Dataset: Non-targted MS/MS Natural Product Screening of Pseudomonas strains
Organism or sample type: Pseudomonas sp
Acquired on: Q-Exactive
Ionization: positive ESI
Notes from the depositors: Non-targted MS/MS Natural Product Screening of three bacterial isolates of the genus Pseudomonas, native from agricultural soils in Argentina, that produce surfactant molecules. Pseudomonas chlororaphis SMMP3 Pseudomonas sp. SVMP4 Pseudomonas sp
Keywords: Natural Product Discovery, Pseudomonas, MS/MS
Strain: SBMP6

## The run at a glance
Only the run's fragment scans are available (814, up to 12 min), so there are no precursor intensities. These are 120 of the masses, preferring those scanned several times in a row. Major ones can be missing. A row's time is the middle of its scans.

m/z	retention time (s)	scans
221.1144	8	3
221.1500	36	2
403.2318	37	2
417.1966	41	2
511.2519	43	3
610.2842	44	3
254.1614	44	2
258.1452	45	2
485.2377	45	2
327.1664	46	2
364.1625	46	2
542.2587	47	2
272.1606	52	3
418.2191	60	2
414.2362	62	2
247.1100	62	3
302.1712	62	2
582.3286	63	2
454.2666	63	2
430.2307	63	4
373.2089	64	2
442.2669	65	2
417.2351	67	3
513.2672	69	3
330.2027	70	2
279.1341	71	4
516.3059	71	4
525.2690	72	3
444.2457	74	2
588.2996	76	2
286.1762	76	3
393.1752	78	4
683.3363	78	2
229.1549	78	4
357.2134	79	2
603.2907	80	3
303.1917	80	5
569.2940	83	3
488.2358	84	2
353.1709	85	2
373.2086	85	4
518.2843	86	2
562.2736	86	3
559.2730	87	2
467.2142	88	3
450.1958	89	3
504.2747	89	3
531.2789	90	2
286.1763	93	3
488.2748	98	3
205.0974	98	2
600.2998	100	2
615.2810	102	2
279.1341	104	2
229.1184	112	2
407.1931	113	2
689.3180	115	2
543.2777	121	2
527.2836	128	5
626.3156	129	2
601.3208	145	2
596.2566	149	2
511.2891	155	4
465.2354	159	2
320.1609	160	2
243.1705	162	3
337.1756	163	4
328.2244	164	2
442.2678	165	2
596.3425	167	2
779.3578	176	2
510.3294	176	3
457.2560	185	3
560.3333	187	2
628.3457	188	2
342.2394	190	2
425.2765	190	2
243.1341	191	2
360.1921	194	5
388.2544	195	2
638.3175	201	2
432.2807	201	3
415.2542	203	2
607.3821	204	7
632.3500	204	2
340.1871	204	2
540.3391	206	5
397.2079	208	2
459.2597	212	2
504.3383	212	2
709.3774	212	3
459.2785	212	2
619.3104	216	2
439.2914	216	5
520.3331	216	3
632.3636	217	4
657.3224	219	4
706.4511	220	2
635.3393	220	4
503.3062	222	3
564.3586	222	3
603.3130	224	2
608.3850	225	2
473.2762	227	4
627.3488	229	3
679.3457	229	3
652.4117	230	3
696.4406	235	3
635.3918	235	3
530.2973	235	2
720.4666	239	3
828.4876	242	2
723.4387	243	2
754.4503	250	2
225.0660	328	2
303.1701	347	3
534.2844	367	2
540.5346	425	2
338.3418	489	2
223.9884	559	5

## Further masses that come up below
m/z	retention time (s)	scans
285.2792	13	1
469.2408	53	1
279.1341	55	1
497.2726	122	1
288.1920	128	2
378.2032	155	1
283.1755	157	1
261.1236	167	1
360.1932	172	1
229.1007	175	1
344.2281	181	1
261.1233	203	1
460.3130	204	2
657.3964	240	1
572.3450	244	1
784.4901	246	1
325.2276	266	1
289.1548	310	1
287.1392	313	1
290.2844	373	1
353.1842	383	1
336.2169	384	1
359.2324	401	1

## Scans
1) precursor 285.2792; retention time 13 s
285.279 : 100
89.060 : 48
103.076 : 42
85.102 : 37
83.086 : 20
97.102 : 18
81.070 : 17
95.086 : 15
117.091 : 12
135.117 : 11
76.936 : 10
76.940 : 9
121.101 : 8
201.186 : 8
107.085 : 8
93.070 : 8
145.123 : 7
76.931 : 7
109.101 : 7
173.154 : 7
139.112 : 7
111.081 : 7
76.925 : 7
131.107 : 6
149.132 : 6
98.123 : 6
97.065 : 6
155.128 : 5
Tentatively stearic acid, CCCCCCCCCCCCCCCCCC(=O)O or a related isomer (C18H36O2, [M+H]+). Likely class: Fatty Acyls.
Peak formulas, by exact mass: 81.070 = C6H9+ | 83.086 = C6H11+ | 85.102 = C6H13+ | 93.070 = C7H9+ | 95.086 = C7H11+ | 97.065 = C6H9O+ | 97.102 = C7H13+ (C11H24O2 lost) | 103.076 = C5H11O2+ (C13H26 lost) | 107.085 = C8H11+ | 109.101 = C8H13+ | 111.081 = C7H11O+ | 117.091 = C6H13O2+ (C12H24 lost) | 121.101 = C9H13+ | 131.107 = C7H15O2+ (C11H22 lost) | 135.117 = C10H15+ | 139.112 = C9H15O+ | 145.123 = C8H17O2+ (C10H20 lost) | 149.132 = C11H17+ | 173.154 = C10H21O2+ (C8H16 lost) | 201.186 = C12H25O2+ (C6H12 lost) | 285.279 = C18H37O2+ precursor

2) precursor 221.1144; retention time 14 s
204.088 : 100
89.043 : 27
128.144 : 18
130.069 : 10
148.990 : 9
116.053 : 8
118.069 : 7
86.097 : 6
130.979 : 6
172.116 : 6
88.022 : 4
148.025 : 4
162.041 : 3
Tentatively amino N,N-dibutylcarbamodithioate, CCCCN(CCCC)C(=S)SN (C9H20N2S2, [M+H]+).
Candidates for C9H20N2S2 [M+H]+, with the chance of each: amino N,N-dibutylcarbamodithioate, CCCCN(CCCC)C(=S)SN (0.59) | none of these (0.41)
Peak formulas, by exact mass: 86.097 = C5H12N+ (C4H9NS2 lost) | 88.022 = C3H6NS+ (C6H15NS lost) | 89.043 = C4H9S+ (C5H12N2S lost) | 116.053 = C5H10NS+ (C4H11NS lost) | 118.069 = C5H12NS+ (C4H9NS lost) | 128.144 = C8H18N+ (CH3NS2 lost) | 130.069 = C6H12NS+ (C3H9NS lost) | 172.116 = C9H18NS+ (H3NS lost) | 204.088 = C9H18NS2+ (NH3 lost)

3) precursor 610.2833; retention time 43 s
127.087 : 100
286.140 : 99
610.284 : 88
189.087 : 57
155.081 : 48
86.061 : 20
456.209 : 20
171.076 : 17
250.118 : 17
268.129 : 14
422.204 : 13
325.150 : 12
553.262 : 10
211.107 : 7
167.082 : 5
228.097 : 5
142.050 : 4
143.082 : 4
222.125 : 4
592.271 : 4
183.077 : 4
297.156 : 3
Tentatively NCC(=O)N1CCCC1C(=O)N1CC(O)CC1C(=O)NCC(=O)N1CCCC1C(=O)N1CC(O)CC1C(=O)NCC(=O)O or a related isomer (C26H39N7O10, [M+H]+).
Peak formulas, by exact mass: 86.061 = C4H8NO+ | 127.087 = C6H11N2O+ | 142.050 = C6H8NO3+ | 143.082 = C6H11N2O2+ | 155.081 = C7H11N2O2+ | 167.082 = C8H11N2O2+ | 171.076 = C7H11N2O3+ | 189.087 = C7H13N2O4+ | 211.107 = C10H15N2O3+ | 250.118 = C12H16N3O3+ | 268.129 = C12H18N3O4+ | 286.140 = C12H20N3O5+ | 325.150 = C13H25O9+ | 456.209 = C19H30N5O8+ (C7H10N2O2 lost) | 553.262 = C24H37N6O9+ (C2H3NO lost) | 610.284 = C26H40N7O10+ precursor

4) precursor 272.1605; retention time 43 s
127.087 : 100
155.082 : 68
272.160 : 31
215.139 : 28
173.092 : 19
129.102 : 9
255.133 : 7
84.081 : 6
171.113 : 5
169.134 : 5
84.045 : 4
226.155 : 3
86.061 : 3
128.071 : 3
Likely Gly-Pro-Val, CC(C)C(NC(=O)C1CCCN1C(=O)CN)C(=O)O or a close isomer (C12H21N3O4, [M+H]+). Likely class: Polypeptides.
Peak formulas, by exact mass: 84.081 = C5H10N+ (C7H12N2O4 lost) | 127.087 = C6H11N2O+ (C6H11NO3 lost) | 129.102 = C6H13N2O+ (C6H9NO3 lost) | 155.082 = C7H11N2O2+ (C5H11NO2 lost) | 169.134 = C9H17N2O+ (C3H5NO3 lost) | 171.113 = C8H15N2O2+ (C4H7NO2 lost) | 173.092 = C7H13N2O3+ (C5H9NO lost) | 215.139 = C10H19N2O3+ (C2H3NO lost) | 272.160 = C12H22N3O4+ precursor

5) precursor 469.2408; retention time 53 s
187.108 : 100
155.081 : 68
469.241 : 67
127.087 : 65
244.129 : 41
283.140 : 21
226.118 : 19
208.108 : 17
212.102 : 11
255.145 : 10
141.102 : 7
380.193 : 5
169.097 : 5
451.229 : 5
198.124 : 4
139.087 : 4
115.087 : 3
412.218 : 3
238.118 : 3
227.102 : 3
Tentatively CC(NC(=O)C1CCCN1C(=O)CNC(=O)C(C)NC(=O)C1CCCN1C(=O)CN)C(=O)O or a related isomer (C20H32N6O7, [M+H]+). Likely class: Polypeptides.
Peak formulas, by exact mass: 127.087 = C6H11N2O+ | 141.102 = C7H13N2O+ | 155.081 = C7H11N2O2+ | 169.097 = C8H13N2O2+ | 187.108 = C8H15N2O3+ | 198.124 = C9H16N3O2+ | 208.108 = C10H14N3O2+ | 212.102 = C7H12N6O2+• | 226.118 = C10H16N3O3+ | 244.129 = C10H18N3O4+ | 283.140 = C12H19N4O4+ (C8H14N2O3 lost) | 380.193 = C17H26N5O5+ (C3H7NO2 lost) | 469.241 = C20H33N6O7+ precursor

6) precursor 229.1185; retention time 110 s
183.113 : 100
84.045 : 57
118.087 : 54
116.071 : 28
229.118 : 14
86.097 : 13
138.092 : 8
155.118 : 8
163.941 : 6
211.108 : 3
Level 3: C10H16N2O4 | [M+H]+ | Pyroglutamylvaline or isomer | CC(C)C(NC(=O)C1CCC(=O)N1)C(=O)O. Belongs to Organic acids and derivatives > Carboxylic acids and derivatives.
Peak formulas, by exact mass: 84.045 = C4H6NO+ (C6H11NO3 lost) | 86.097 = C5H12N+ (C5H5NO4 lost) | 116.071 = C5H10NO2+ (C5H7NO2 lost) | 118.087 = C5H12NO2+ (C5H5NO2 lost) | 138.092 = C8H12NO+ (C2H5NO3 lost) | 155.118 = C8H15N2O+ (C2H2O3 lost) | 183.113 = C9H15N2O2+ (CH2O2 lost) | 211.108 = C10H15N2O3+ (H2O lost) | 229.118 = C10H17N2O4+ precursor

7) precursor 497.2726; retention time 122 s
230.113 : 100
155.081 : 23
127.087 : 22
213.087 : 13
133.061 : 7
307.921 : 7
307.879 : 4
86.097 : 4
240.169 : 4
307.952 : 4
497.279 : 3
Tentatively CCC(C)C(NC(=O)C1CCCN1C(=O)CN)C(=O)N1CCCC1C(=O)NC(CC(N)=O)C(=O)O or a related isomer (C22H36N6O7, [M+H]+). Likely class: Polypeptides.
Peak formulas, by exact mass: 127.087 = C6H11N2O+ | 133.061 = C4H9N2O3+ | 155.081 = C7H11N2O2+ | 213.087 = C9H13N2O4+ | 230.113 = C9H16N3O4+

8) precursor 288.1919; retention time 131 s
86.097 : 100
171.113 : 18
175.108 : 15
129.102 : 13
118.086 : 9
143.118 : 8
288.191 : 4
Tentatively Ile-Gly-Val, CCC(C)C(N)C(=O)NCC(=O)NC(C(=O)O)C(C)C or a related isomer (C13H25N3O4, [M+H]+). Likely class: Polypeptides.
Peak formulas, by exact mass: 86.097 = C5H12N+ | 118.086 = C5H12NO2+ (C8H14N2O2 lost) | 129.102 = C6H13N2O+ (C7H13NO3 lost) | 143.118 = C7H15N2O+ (C6H11NO3 lost) | 171.113 = C8H15N2O2+ (C5H11NO2 lost) | 175.108 = C7H15N2O3+ (C6H11NO lost) | 288.191 = C13H26N3O4+ precursor

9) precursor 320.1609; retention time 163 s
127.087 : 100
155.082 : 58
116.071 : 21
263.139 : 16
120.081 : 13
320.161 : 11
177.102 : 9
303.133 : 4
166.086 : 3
Likely Gly-Pro-Phe, NCC(=O)N1CCCC1C(=O)NC(Cc1ccccc1)C(=O)O or a close isomer (C16H21N3O4, [M+H]+). Likely class: Polypeptides.
Peak formulas, by exact mass: 116.071 = C5H10NO2+ | 120.081 = C8H10N+ | 127.087 = C6H11N2O+ (C10H11NO3 lost) | 155.082 = C7H11N2O2+ (C9H11NO2 lost) | 177.102 = C10H13N2O+ (C6H9NO3 lost) | 263.139 = C14H19N2O3+ (C2H3NO lost) | 320.161 = C16H22N3O4+ precursor

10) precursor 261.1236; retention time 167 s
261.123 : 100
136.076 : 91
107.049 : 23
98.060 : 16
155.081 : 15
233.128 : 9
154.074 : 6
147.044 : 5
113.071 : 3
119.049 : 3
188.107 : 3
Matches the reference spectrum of cyclo(tyrosyl-prolyl). Formula C14H16N2O3, ion [M+H]+, structure O=C1C(Cc2ccc(O)cc2)N=C(O)C2CCCN12. Belongs to Organic acids and derivatives > Carboxylic acids and derivatives.
Peak formulas, by exact mass: 98.060 = C5H8NO+ (C9H9NO2 lost) | 107.049 = C7H7O+ hydroxybenzyl | 113.071 = C5H9N2O+ (C9H8O2 lost) | 119.049 = C8H7O+ (C6H10N2O2 lost) | 136.076 = C8H10NO+ tyrosine immonium | 147.044 = C9H7O2+ (C5H10N2O lost) | 155.081 = C7H11N2O2+ from *C1N=C(O)C2CCCN2C1=O | 188.107 = C12H14NO+ (C2H3NO2 lost) | 233.128 = C13H17N2O2+ (CO lost) | 261.123 = C14H17N2O3+ precursor

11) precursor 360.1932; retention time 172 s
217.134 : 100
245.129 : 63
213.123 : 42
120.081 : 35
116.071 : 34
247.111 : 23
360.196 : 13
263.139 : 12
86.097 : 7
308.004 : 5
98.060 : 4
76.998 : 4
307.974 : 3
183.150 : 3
Likely Pro-Phe-Pro, O=C(NC(Cc1ccccc1)C(=O)N1CCCC1C(=O)O)C1CCCN1 or a close isomer (C19H25N3O4, [M+H]+). Likely class: Polypeptides.
Peak formulas, by exact mass: 86.097 = C5H12N+ | 98.060 = C5H8NO+ | 116.071 = C5H10NO2+ | 120.081 = C8H10N+ | 213.123 = C10H17N2O3+ (C9H9NO lost) | 217.134 = C13H17N2O+ (C6H9NO3 lost) | 245.129 = C14H17N2O2+ (C5H9NO2 lost) | 247.111 = C16H13N3+• | 263.139 = C14H19N2O3+ (C5H7NO lost) | 360.196 = C19H26N3O4+ precursor

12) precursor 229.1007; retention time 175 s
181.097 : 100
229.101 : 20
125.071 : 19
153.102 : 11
Tentatively cyclo(methionylpropyl), CSCCC1NC(=O)C2CCCN2C1=O or a related isomer (C10H16N2O2S, [M+H]+).
Peak formulas, by exact mass: 125.071 = C6H9N2O+ (C4H8OS lost) | 153.102 = C8H13N2O+ (C2H4OS lost) | 181.097 = C9H13N2O2+ (CH4S lost) | 229.101 = C10H17N2O2S+ precursor

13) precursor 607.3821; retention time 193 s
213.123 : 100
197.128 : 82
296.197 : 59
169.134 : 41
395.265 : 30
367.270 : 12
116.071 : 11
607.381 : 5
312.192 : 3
Tentatively CC(C)C(NC(=O)C1CCCN1)C(=O)NC(C(=O)NC(C(=O)N1CCCC1C(=O)N1CCCC1C(=O)O)C(C)C)C(C)C or a related isomer (C30H50N6O7, [M+H]+). Likely class: Polypeptides.
Peak formulas, by exact mass: 116.071 = C5H10NO2+ | 169.134 = C9H17N2O+ | 197.128 = C10H17N2O2+ | 213.123 = C10H17N2O3+ | 296.197 = C15H26N3O3+ | 395.265 = C20H35N4O4+ | 607.381 = C30H51N6O7+ precursor

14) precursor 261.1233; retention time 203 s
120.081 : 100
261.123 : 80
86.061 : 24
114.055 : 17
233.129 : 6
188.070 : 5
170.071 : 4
Formula C14H16N2O3, ion [M+H]+. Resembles cyclo(Phe-4-Hyp) (O=C1NC(Cc2ccccc2)C(=O)N2CC(O)CC12) but not peak for peak; possibly an isomer. The spectrum does not separate it from cyclo(-L-Phe-D-6-Hyp) (O=C1C(Cc2ccccc2)NC(=O)C2(O)CCCN12). Class: Organic acids and derivatives > Carboxylic acids and derivatives.
Peak formulas, by exact mass: 114.055 = C5H8NO2+ (C9H9NO lost) | 120.081 = C8H10N+ (C6H7NO3 lost) | 233.129 = C13H17N2O2+ (CO lost) | 261.123 = C14H17N2O3+ precursor

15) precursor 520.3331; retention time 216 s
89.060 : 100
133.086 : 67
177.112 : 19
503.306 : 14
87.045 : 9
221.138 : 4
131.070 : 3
Neutral formula C22H46O12 ([M+NH4]+); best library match undecaethylene glycol, SMILES OCCOCCOCCOCCOCCOCCOCCOCCOCCOCCOCCO. Compound class: Organooxygen compounds.
Peak formulas, by exact mass: 87.045 = C4H7O2+ | 89.060 = C4H9O2+ from *CCOCCO | 131.070 = C6H11O3+ | 133.086 = C6H13O3+ from *CCOCCOCCO | 177.112 = C8H17O4+ from *CCOCCOCCOCCO | 221.138 = C10H21O5+ from *CCOCCOCCOCCOCCO | 503.306 = C22H47O12+ (NH3 lost)

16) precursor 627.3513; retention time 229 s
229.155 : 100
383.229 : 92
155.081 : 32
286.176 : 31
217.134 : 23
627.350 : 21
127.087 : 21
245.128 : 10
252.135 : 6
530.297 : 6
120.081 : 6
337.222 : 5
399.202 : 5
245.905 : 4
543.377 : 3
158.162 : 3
Likely Isoleucine, L-prolyl-phenylalanyl-prolylglycyl-prolyl-, CCC(C)C(NC(=O)C1CCCN1C(=O)CNC(=O)C1CCCN1C(=O)C(Cc1ccccc1)NC(=O)C1CCCN1)C(=O)O or a close isomer (C32H46N6O7, [M+H]+). Likely class: Polypeptides.
Peak formulas, by exact mass: 120.081 = C8H10N+ | 127.087 = C6H11N2O+ | 155.081 = C7H11N2O2+ | 217.134 = C13H17N2O+ | 229.155 = C11H21N2O3+ | 245.128 = C14H17N2O2+ | 252.135 = C12H18N3O3+ | 286.176 = C13H24N3O4+ | 383.229 = C18H31N4O5+ | 530.297 = C27H40N5O6+ (C5H7NO lost) | 627.350 = C32H47N6O7+ precursor

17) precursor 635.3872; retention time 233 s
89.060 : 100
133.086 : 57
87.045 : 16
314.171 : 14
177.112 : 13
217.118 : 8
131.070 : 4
[M+H]+ of C28H58O15, probably HO-PEG14-OH, OCCOCCOCCOCCOCCOCCOCCOCCOCCOCCOCCOCCOCCOCCO. Likely class: Organooxygen compounds.
Candidates for C28H58O15 [M+H]+, with the chance of each: HO-PEG14-OH, OCCOCCOCCOCCOCCOCCOCCOCCOCCOCCOCCOCCOCCOCCO (0.82) | none of these (0.18)
Peak formulas, by exact mass: 87.045 = C4H7O2+ | 89.060 = C4H9O2+ from *CCOCCO | 131.070 = C6H11O3+ | 133.086 = C6H13O3+ from *CCOCCOCCO | 177.112 = C8H17O4+ from *CCOCCOCCOCCO

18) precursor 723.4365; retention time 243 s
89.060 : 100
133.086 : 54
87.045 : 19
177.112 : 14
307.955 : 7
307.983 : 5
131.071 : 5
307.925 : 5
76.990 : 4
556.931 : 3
[M+H]+ of C32H66O17: HO-PEG16-OH, OCCOCCOCCOCCOCCOCCOCCOCCOCCOCCOCCOCCOCCOCCOCCOCCO. Likely class: Organooxygen compounds.
Candidates for C32H66O17 [M+H]+, with the chance of each: HO-PEG16-OH, OCCOCCOCCOCCOCCOCCOCCOCCOCCOCCOCCOCCOCCOCCOCCOCCO (0.93) | none of these (0.07)
Peak formulas, by exact mass: 87.045 = C4H7O2+ | 89.060 = C4H9O2+ from *CCOCCO | 131.071 = C6H11O3+ | 133.086 = C6H13O3+ from *CCOCCOCCO | 177.112 = C8H17O4+ from *CCOCCOCCOCCO

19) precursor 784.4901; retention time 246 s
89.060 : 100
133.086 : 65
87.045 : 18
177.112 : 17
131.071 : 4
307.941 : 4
[M+NH4]+ of C34H70O18, probably HO-PEG17-OH, OCCOCCOCCOCCOCCOCCOCCOCCOCCOCCOCCOCCOCCOCCOCCOCCOCCO. Likely class: Organooxygen compounds.
Candidates for C34H70O18 [M+NH4]+, with the chance of each: HO-PEG17-OH, OCCOCCOCCOCCOCCOCCOCCOCCOCCOCCOCCOCCOCCOCCOCCOCCOCCO (0.87) | none of these (0.13)
Peak formulas, by exact mass: 87.045 = C4H7O2+ | 89.060 = C4H9O2+ from *CCOCCO | 131.071 = C6H11O3+ | 133.086 = C6H13O3+ from *CCOCCOCCO | 177.112 = C8H17O4+ from *CCOCCOCCOCCO

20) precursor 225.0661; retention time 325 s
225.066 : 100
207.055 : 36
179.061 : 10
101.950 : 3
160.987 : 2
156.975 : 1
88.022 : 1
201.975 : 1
Tentatively phenazine-1-carboxylic acid, O=C(O)c1cccc2nc3ccccc3nc12 (C13H8N2O2, [M+H]+). This ion alone may not settle the call.
Peak formulas, by exact mass: 179.061 = C12H7N2+ (CH2O2 lost) | 207.055 = C13H7N2O+ (H2O lost) | 225.066 = C13H9N2O2+ precursor

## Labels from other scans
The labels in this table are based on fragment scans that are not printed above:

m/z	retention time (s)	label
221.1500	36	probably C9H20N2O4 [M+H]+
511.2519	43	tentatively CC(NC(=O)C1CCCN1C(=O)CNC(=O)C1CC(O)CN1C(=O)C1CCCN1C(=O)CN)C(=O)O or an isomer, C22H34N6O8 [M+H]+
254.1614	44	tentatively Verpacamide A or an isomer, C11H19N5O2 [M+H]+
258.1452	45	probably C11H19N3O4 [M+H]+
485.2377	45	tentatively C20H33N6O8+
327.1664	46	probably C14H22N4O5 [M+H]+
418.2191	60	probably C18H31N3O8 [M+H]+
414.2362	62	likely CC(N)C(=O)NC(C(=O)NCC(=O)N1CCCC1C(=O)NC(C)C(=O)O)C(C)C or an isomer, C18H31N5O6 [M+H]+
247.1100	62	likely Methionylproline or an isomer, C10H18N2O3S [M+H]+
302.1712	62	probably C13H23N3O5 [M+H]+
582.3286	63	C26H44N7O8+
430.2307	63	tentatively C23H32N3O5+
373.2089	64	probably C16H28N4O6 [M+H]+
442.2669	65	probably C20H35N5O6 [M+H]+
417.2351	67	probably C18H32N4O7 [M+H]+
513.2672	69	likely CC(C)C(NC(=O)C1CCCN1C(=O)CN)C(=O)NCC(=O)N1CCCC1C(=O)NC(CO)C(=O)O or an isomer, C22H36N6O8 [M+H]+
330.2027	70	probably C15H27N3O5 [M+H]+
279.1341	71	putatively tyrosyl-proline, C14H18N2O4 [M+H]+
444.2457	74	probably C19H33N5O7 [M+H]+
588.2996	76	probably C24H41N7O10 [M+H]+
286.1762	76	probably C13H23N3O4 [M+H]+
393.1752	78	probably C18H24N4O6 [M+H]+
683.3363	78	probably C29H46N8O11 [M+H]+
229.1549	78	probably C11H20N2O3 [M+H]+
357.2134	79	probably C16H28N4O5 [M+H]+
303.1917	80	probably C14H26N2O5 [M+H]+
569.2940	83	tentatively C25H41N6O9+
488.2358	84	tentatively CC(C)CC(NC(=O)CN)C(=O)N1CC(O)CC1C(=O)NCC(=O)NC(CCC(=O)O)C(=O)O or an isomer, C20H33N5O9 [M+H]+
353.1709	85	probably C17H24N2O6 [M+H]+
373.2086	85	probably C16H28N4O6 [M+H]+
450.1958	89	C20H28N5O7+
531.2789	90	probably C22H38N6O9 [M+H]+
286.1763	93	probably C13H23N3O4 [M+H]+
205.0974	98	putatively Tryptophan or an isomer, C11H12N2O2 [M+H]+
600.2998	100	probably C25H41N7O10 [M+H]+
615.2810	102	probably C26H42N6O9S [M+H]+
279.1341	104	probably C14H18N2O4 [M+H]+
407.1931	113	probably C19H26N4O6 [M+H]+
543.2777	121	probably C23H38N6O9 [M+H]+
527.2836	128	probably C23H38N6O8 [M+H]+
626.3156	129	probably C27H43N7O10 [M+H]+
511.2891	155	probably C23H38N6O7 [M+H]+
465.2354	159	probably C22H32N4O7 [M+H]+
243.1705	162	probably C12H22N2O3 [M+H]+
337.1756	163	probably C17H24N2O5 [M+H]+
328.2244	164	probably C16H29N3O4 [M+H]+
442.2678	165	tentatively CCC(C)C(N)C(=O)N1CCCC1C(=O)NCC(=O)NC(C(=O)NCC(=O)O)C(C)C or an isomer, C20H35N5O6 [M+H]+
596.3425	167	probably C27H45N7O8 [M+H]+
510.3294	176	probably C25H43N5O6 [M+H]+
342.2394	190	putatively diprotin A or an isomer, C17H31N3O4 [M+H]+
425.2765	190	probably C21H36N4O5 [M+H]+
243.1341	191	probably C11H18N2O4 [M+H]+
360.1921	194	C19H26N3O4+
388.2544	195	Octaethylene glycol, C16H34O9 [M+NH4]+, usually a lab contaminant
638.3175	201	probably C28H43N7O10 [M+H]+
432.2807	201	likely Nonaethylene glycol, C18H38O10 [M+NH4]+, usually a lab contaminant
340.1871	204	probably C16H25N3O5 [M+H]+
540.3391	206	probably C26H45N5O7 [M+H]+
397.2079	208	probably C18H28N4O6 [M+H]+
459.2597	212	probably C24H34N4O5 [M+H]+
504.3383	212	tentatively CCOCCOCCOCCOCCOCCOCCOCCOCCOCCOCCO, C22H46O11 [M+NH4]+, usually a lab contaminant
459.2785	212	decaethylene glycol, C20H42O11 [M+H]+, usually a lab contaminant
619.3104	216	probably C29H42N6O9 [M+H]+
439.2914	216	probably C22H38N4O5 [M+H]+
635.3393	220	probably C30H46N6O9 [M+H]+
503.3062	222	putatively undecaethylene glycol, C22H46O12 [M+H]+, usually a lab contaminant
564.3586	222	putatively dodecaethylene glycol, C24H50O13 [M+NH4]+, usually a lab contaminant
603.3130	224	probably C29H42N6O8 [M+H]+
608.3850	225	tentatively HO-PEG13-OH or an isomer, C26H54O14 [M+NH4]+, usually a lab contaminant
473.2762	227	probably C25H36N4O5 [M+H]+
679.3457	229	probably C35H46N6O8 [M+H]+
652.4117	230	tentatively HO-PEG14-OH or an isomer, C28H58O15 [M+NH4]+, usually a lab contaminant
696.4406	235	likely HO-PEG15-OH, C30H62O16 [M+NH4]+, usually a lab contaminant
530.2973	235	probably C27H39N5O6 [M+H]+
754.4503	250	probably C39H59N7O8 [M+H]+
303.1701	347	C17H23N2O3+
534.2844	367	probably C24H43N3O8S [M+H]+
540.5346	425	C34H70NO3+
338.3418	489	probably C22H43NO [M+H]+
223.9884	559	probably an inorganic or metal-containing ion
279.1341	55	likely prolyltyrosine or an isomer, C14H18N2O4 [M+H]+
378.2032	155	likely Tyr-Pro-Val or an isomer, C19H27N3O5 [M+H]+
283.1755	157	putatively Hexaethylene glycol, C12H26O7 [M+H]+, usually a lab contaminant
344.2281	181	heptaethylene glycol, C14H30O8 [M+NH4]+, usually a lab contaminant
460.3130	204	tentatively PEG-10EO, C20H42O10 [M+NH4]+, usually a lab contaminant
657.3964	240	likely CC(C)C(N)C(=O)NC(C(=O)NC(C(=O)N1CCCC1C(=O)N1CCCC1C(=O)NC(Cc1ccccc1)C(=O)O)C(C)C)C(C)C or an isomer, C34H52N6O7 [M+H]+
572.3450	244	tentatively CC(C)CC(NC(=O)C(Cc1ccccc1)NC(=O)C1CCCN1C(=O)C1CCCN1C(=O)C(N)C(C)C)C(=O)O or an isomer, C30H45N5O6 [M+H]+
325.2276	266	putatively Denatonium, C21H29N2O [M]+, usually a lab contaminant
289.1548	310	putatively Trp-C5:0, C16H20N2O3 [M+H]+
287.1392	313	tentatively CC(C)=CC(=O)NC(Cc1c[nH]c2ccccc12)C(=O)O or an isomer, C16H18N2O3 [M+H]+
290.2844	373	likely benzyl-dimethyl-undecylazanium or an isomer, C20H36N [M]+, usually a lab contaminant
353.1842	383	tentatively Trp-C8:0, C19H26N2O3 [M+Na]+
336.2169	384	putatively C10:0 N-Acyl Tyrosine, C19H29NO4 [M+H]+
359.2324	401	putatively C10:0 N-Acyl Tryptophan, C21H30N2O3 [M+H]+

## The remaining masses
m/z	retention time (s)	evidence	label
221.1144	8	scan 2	tentatively amino N,N-dibutylcarbamodithioate, C9H20N2S2 [M+H]+
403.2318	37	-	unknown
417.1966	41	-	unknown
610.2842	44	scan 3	tentatively NCC(=O)N1CCCC1C(=O)N1CC(O)CC1C(=O)NCC(=O)N1CCCC1C(=O)N1CC(O)CC1C(=O)NCC(=O)O or an isomer, C26H39N7O10 [M+H]+
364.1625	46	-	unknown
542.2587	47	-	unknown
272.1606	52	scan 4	likely Gly-Pro-Val or an isomer, C12H21N3O4 [M+H]+
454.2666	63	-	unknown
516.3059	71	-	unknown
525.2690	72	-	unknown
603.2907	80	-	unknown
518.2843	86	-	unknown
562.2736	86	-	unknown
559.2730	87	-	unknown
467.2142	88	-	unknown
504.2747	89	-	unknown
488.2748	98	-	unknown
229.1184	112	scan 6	tentatively Pyroglutamylvaline or an isomer, C10H16N2O4 [M+H]+
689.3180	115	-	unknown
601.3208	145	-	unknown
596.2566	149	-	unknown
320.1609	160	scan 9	likely Gly-Pro-Phe or an isomer, C16H21N3O4 [M+H]+
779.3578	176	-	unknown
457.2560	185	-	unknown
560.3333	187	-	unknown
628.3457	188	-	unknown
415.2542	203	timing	probably [M+H]+ of the molecule that gives 432.2807 (likely Nonaethylene glycol), usually a lab contaminant
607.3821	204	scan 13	tentatively CC(C)C(NC(=O)C1CCCN1)C(=O)NC(C(=O)NC(C(=O)N1CCCC1C(=O)N1CCCC1C(=O)O)C(C)C)C(C)C or an isomer, C30H50N6O7 [M+H]+
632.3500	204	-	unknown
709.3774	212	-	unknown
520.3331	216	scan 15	putatively undecaethylene glycol, C22H46O12 [M+NH4]+, usually a lab contaminant
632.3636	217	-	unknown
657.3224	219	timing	probably [M+Na]+ of the molecule that gives 635.3393 (C30H46N6O9)
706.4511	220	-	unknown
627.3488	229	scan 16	likely Isoleucine, L-prolyl-phenylalanyl-prolylglycyl-prolyl- or an isomer, C32H46N6O7 [M+H]+
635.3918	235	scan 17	likely HO-PEG14-OH, C28H58O15 [M+H]+, usually a lab contaminant
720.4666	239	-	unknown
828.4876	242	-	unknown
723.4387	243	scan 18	HO-PEG16-OH, C32H66O17 [M+H]+, usually a lab contaminant
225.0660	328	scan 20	tentatively phenazine-1-carboxylic acid, C13H8N2O2 [M+H]+
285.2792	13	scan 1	tentatively stearic acid or an isomer, C18H36O2 [M+H]+
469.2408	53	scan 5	tentatively CC(NC(=O)C1CCCN1C(=O)CNC(=O)C(C)NC(=O)C1CCCN1C(=O)CN)C(=O)O or an isomer, C20H32N6O7 [M+H]+
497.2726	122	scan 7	tentatively CCC(C)C(NC(=O)C1CCCN1C(=O)CN)C(=O)N1CCCC1C(=O)NC(CC(N)=O)C(=O)O or an isomer, C22H36N6O7 [M+H]+
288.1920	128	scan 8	tentatively Ile-Gly-Val or an isomer, C13H25N3O4 [M+H]+
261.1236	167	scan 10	putatively cyclo(tyrosyl-prolyl), C14H16N2O3 [M+H]+
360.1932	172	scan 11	likely Pro-Phe-Pro or an isomer, C19H25N3O4 [M+H]+
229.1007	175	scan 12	tentatively cyclo(methionylpropyl) or an isomer, C10H16N2O2S [M+H]+
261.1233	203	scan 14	tentatively cyclo(Phe-4-Hyp) or an isomer, C14H16N2O3 [M+H]+
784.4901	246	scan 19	likely HO-PEG17-OH, C34H70O18 [M+NH4]+, usually a lab contaminant

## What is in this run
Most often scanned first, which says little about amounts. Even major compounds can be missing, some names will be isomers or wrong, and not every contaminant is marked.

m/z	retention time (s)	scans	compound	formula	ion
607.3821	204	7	tentatively CC(C)C(NC(=O)C1CCCN1)C(=O)NC(C(=O)NC(C(=O)N1CCCC1C(=O)N1CCCC1C(=O)O)C(C)C)C(C)C or an isomer	C30H50N6O7	[M+H]+
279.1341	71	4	putatively tyrosyl-proline	C14H18N2O4	[M+H]+
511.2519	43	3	tentatively CC(NC(=O)C1CCCN1C(=O)CNC(=O)C1CC(O)CN1C(=O)C1CCCN1C(=O)CN)C(=O)O or an isomer	C22H34N6O8	[M+H]+
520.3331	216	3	putatively undecaethylene glycol, usually a lab contaminant	C22H46O12	[M+NH4]+
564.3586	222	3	putatively dodecaethylene glycol, usually a lab contaminant	C24H50O13	[M+NH4]+
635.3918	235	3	likely HO-PEG14-OH, usually a lab contaminant	C28H58O15	[M+H]+
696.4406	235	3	likely HO-PEG15-OH, usually a lab contaminant	C30H62O16	[M+NH4]+
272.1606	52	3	likely Gly-Pro-Val or an isomer	C12H21N3O4	[M+H]+
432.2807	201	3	likely Nonaethylene glycol, usually a lab contaminant	C18H38O10	[M+NH4]+
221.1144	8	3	tentatively amino N,N-dibutylcarbamodithioate	C9H20N2S2	[M+H]+
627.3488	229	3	likely Isoleucine, L-prolyl-phenylalanyl-prolylglycyl-prolyl- or an isomer	C32H46N6O7	[M+H]+
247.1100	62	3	likely Methionylproline or an isomer	C10H18N2O3S	[M+H]+
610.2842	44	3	tentatively NCC(=O)N1CCCC1C(=O)N1CC(O)CC1C(=O)NCC(=O)N1CCCC1C(=O)N1CC(O)CC1C(=O)NCC(=O)O or an isomer	C26H39N7O10	[M+H]+
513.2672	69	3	likely CC(C)C(NC(=O)C1CCCN1C(=O)CN)C(=O)NCC(=O)N1CCCC1C(=O)NC(CO)C(=O)O or an isomer	C22H36N6O8	[M+H]+
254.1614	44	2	tentatively Verpacamide A or an isomer	C11H19N5O2	[M+H]+
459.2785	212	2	decaethylene glycol, usually a lab contaminant	C20H42O11	[M+H]+
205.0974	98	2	putatively Tryptophan or an isomer	C11H12N2O2	[M+H]+
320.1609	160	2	likely Gly-Pro-Phe or an isomer	C16H21N3O4	[M+H]+
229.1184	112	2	tentatively Pyroglutamylvaline or an isomer	C10H16N2O4	[M+H]+
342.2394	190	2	putatively diprotin A or an isomer	C17H31N3O4	[M+H]+
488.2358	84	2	tentatively CC(C)CC(NC(=O)CN)C(=O)N1CC(O)CC1C(=O)NCC(=O)NC(CCC(=O)O)C(=O)O or an isomer	C20H33N5O9	[M+H]+
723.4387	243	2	HO-PEG16-OH, usually a lab contaminant	C32H66O17	[M+H]+
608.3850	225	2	tentatively HO-PEG13-OH or an isomer, usually a lab contaminant	C26H54O14	[M+NH4]+
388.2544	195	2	Octaethylene glycol, usually a lab contaminant	C16H34O9	[M+NH4]+
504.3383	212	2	tentatively CCOCCOCCOCCOCCOCCOCCOCCOCCOCCOCCO, usually a lab contaminant	C22H46O11	[M+NH4]+
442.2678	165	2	tentatively CCC(C)C(N)C(=O)N1CCCC1C(=O)NCC(=O)NC(C(=O)NCC(=O)O)C(C)C or an isomer	C20H35N5O6	[M+H]+
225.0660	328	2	tentatively phenazine-1-carboxylic acid	C13H8N2O2	[M+H]+
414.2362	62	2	likely CC(N)C(=O)NC(C(=O)NCC(=O)N1CCCC1C(=O)NC(C)C(=O)O)C(C)C or an isomer	C18H31N5O6	[M+H]+
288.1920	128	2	tentatively Ile-Gly-Val or an isomer	C13H25N3O4	[M+H]+
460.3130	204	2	tentatively PEG-10EO, usually a lab contaminant	C20H42O10	[M+NH4]+
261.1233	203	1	tentatively cyclo(Phe-4-Hyp) or an isomer	C14H16N2O3	[M+H]+
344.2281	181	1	heptaethylene glycol, usually a lab contaminant	C14H30O8	[M+NH4]+
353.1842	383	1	tentatively Trp-C8:0	C19H26N2O3	[M+Na]+
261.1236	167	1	putatively cyclo(tyrosyl-prolyl)	C14H16N2O3	[M+H]+
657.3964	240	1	likely CC(C)C(N)C(=O)NC(C(=O)NC(C(=O)N1CCCC1C(=O)N1CCCC1C(=O)NC(Cc1ccccc1)C(=O)O)C(C)C)C(C)C or an isomer	C34H52N6O7	[M+H]+
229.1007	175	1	tentatively cyclo(methionylpropyl) or an isomer	C10H16N2O2S	[M+H]+
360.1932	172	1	likely Pro-Phe-Pro or an isomer	C19H25N3O4	[M+H]+
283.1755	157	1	putatively Hexaethylene glycol, usually a lab contaminant	C12H26O7	[M+H]+
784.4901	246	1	likely HO-PEG17-OH, usually a lab contaminant	C34H70O18	[M+NH4]+
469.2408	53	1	tentatively CC(NC(=O)C1CCCN1C(=O)CNC(=O)C(C)NC(=O)C1CCCN1C(=O)CN)C(=O)O or an isomer	C20H32N6O7	[M+H]+
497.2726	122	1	tentatively CCC(C)C(NC(=O)C1CCCN1C(=O)CN)C(=O)N1CCCC1C(=O)NC(CC(N)=O)C(=O)O or an isomer	C22H36N6O7	[M+H]+
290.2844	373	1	likely benzyl-dimethyl-undecylazanium or an isomer, usually a lab contaminant	C20H36N	[M]+
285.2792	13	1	tentatively stearic acid or an isomer	C18H36O2	[M+H]+
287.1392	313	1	tentatively CC(C)=CC(=O)NC(Cc1c[nH]c2ccccc12)C(=O)O or an isomer	C16H18N2O3	[M+H]+
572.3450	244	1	tentatively CC(C)CC(NC(=O)C(Cc1ccccc1)NC(=O)C1CCCN1C(=O)C1CCCN1C(=O)C(N)C(C)C)C(=O)O or an isomer	C30H45N5O6	[M+H]+
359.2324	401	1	putatively C10:0 N-Acyl Tryptophan	C21H30N2O3	[M+H]+
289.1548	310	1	putatively Trp-C5:0	C16H20N2O3	[M+H]+
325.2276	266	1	putatively Denatonium, usually a lab contaminant	C21H29N2O	[M]+
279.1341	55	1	likely prolyltyrosine or an isomer	C14H18N2O4	[M+H]+
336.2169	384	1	putatively C10:0 N-Acyl Tyrosine	C19H29NO4	[M+H]+
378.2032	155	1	likely Tyr-Pro-Val or an isomer	C19H27N3O5	[M+H]+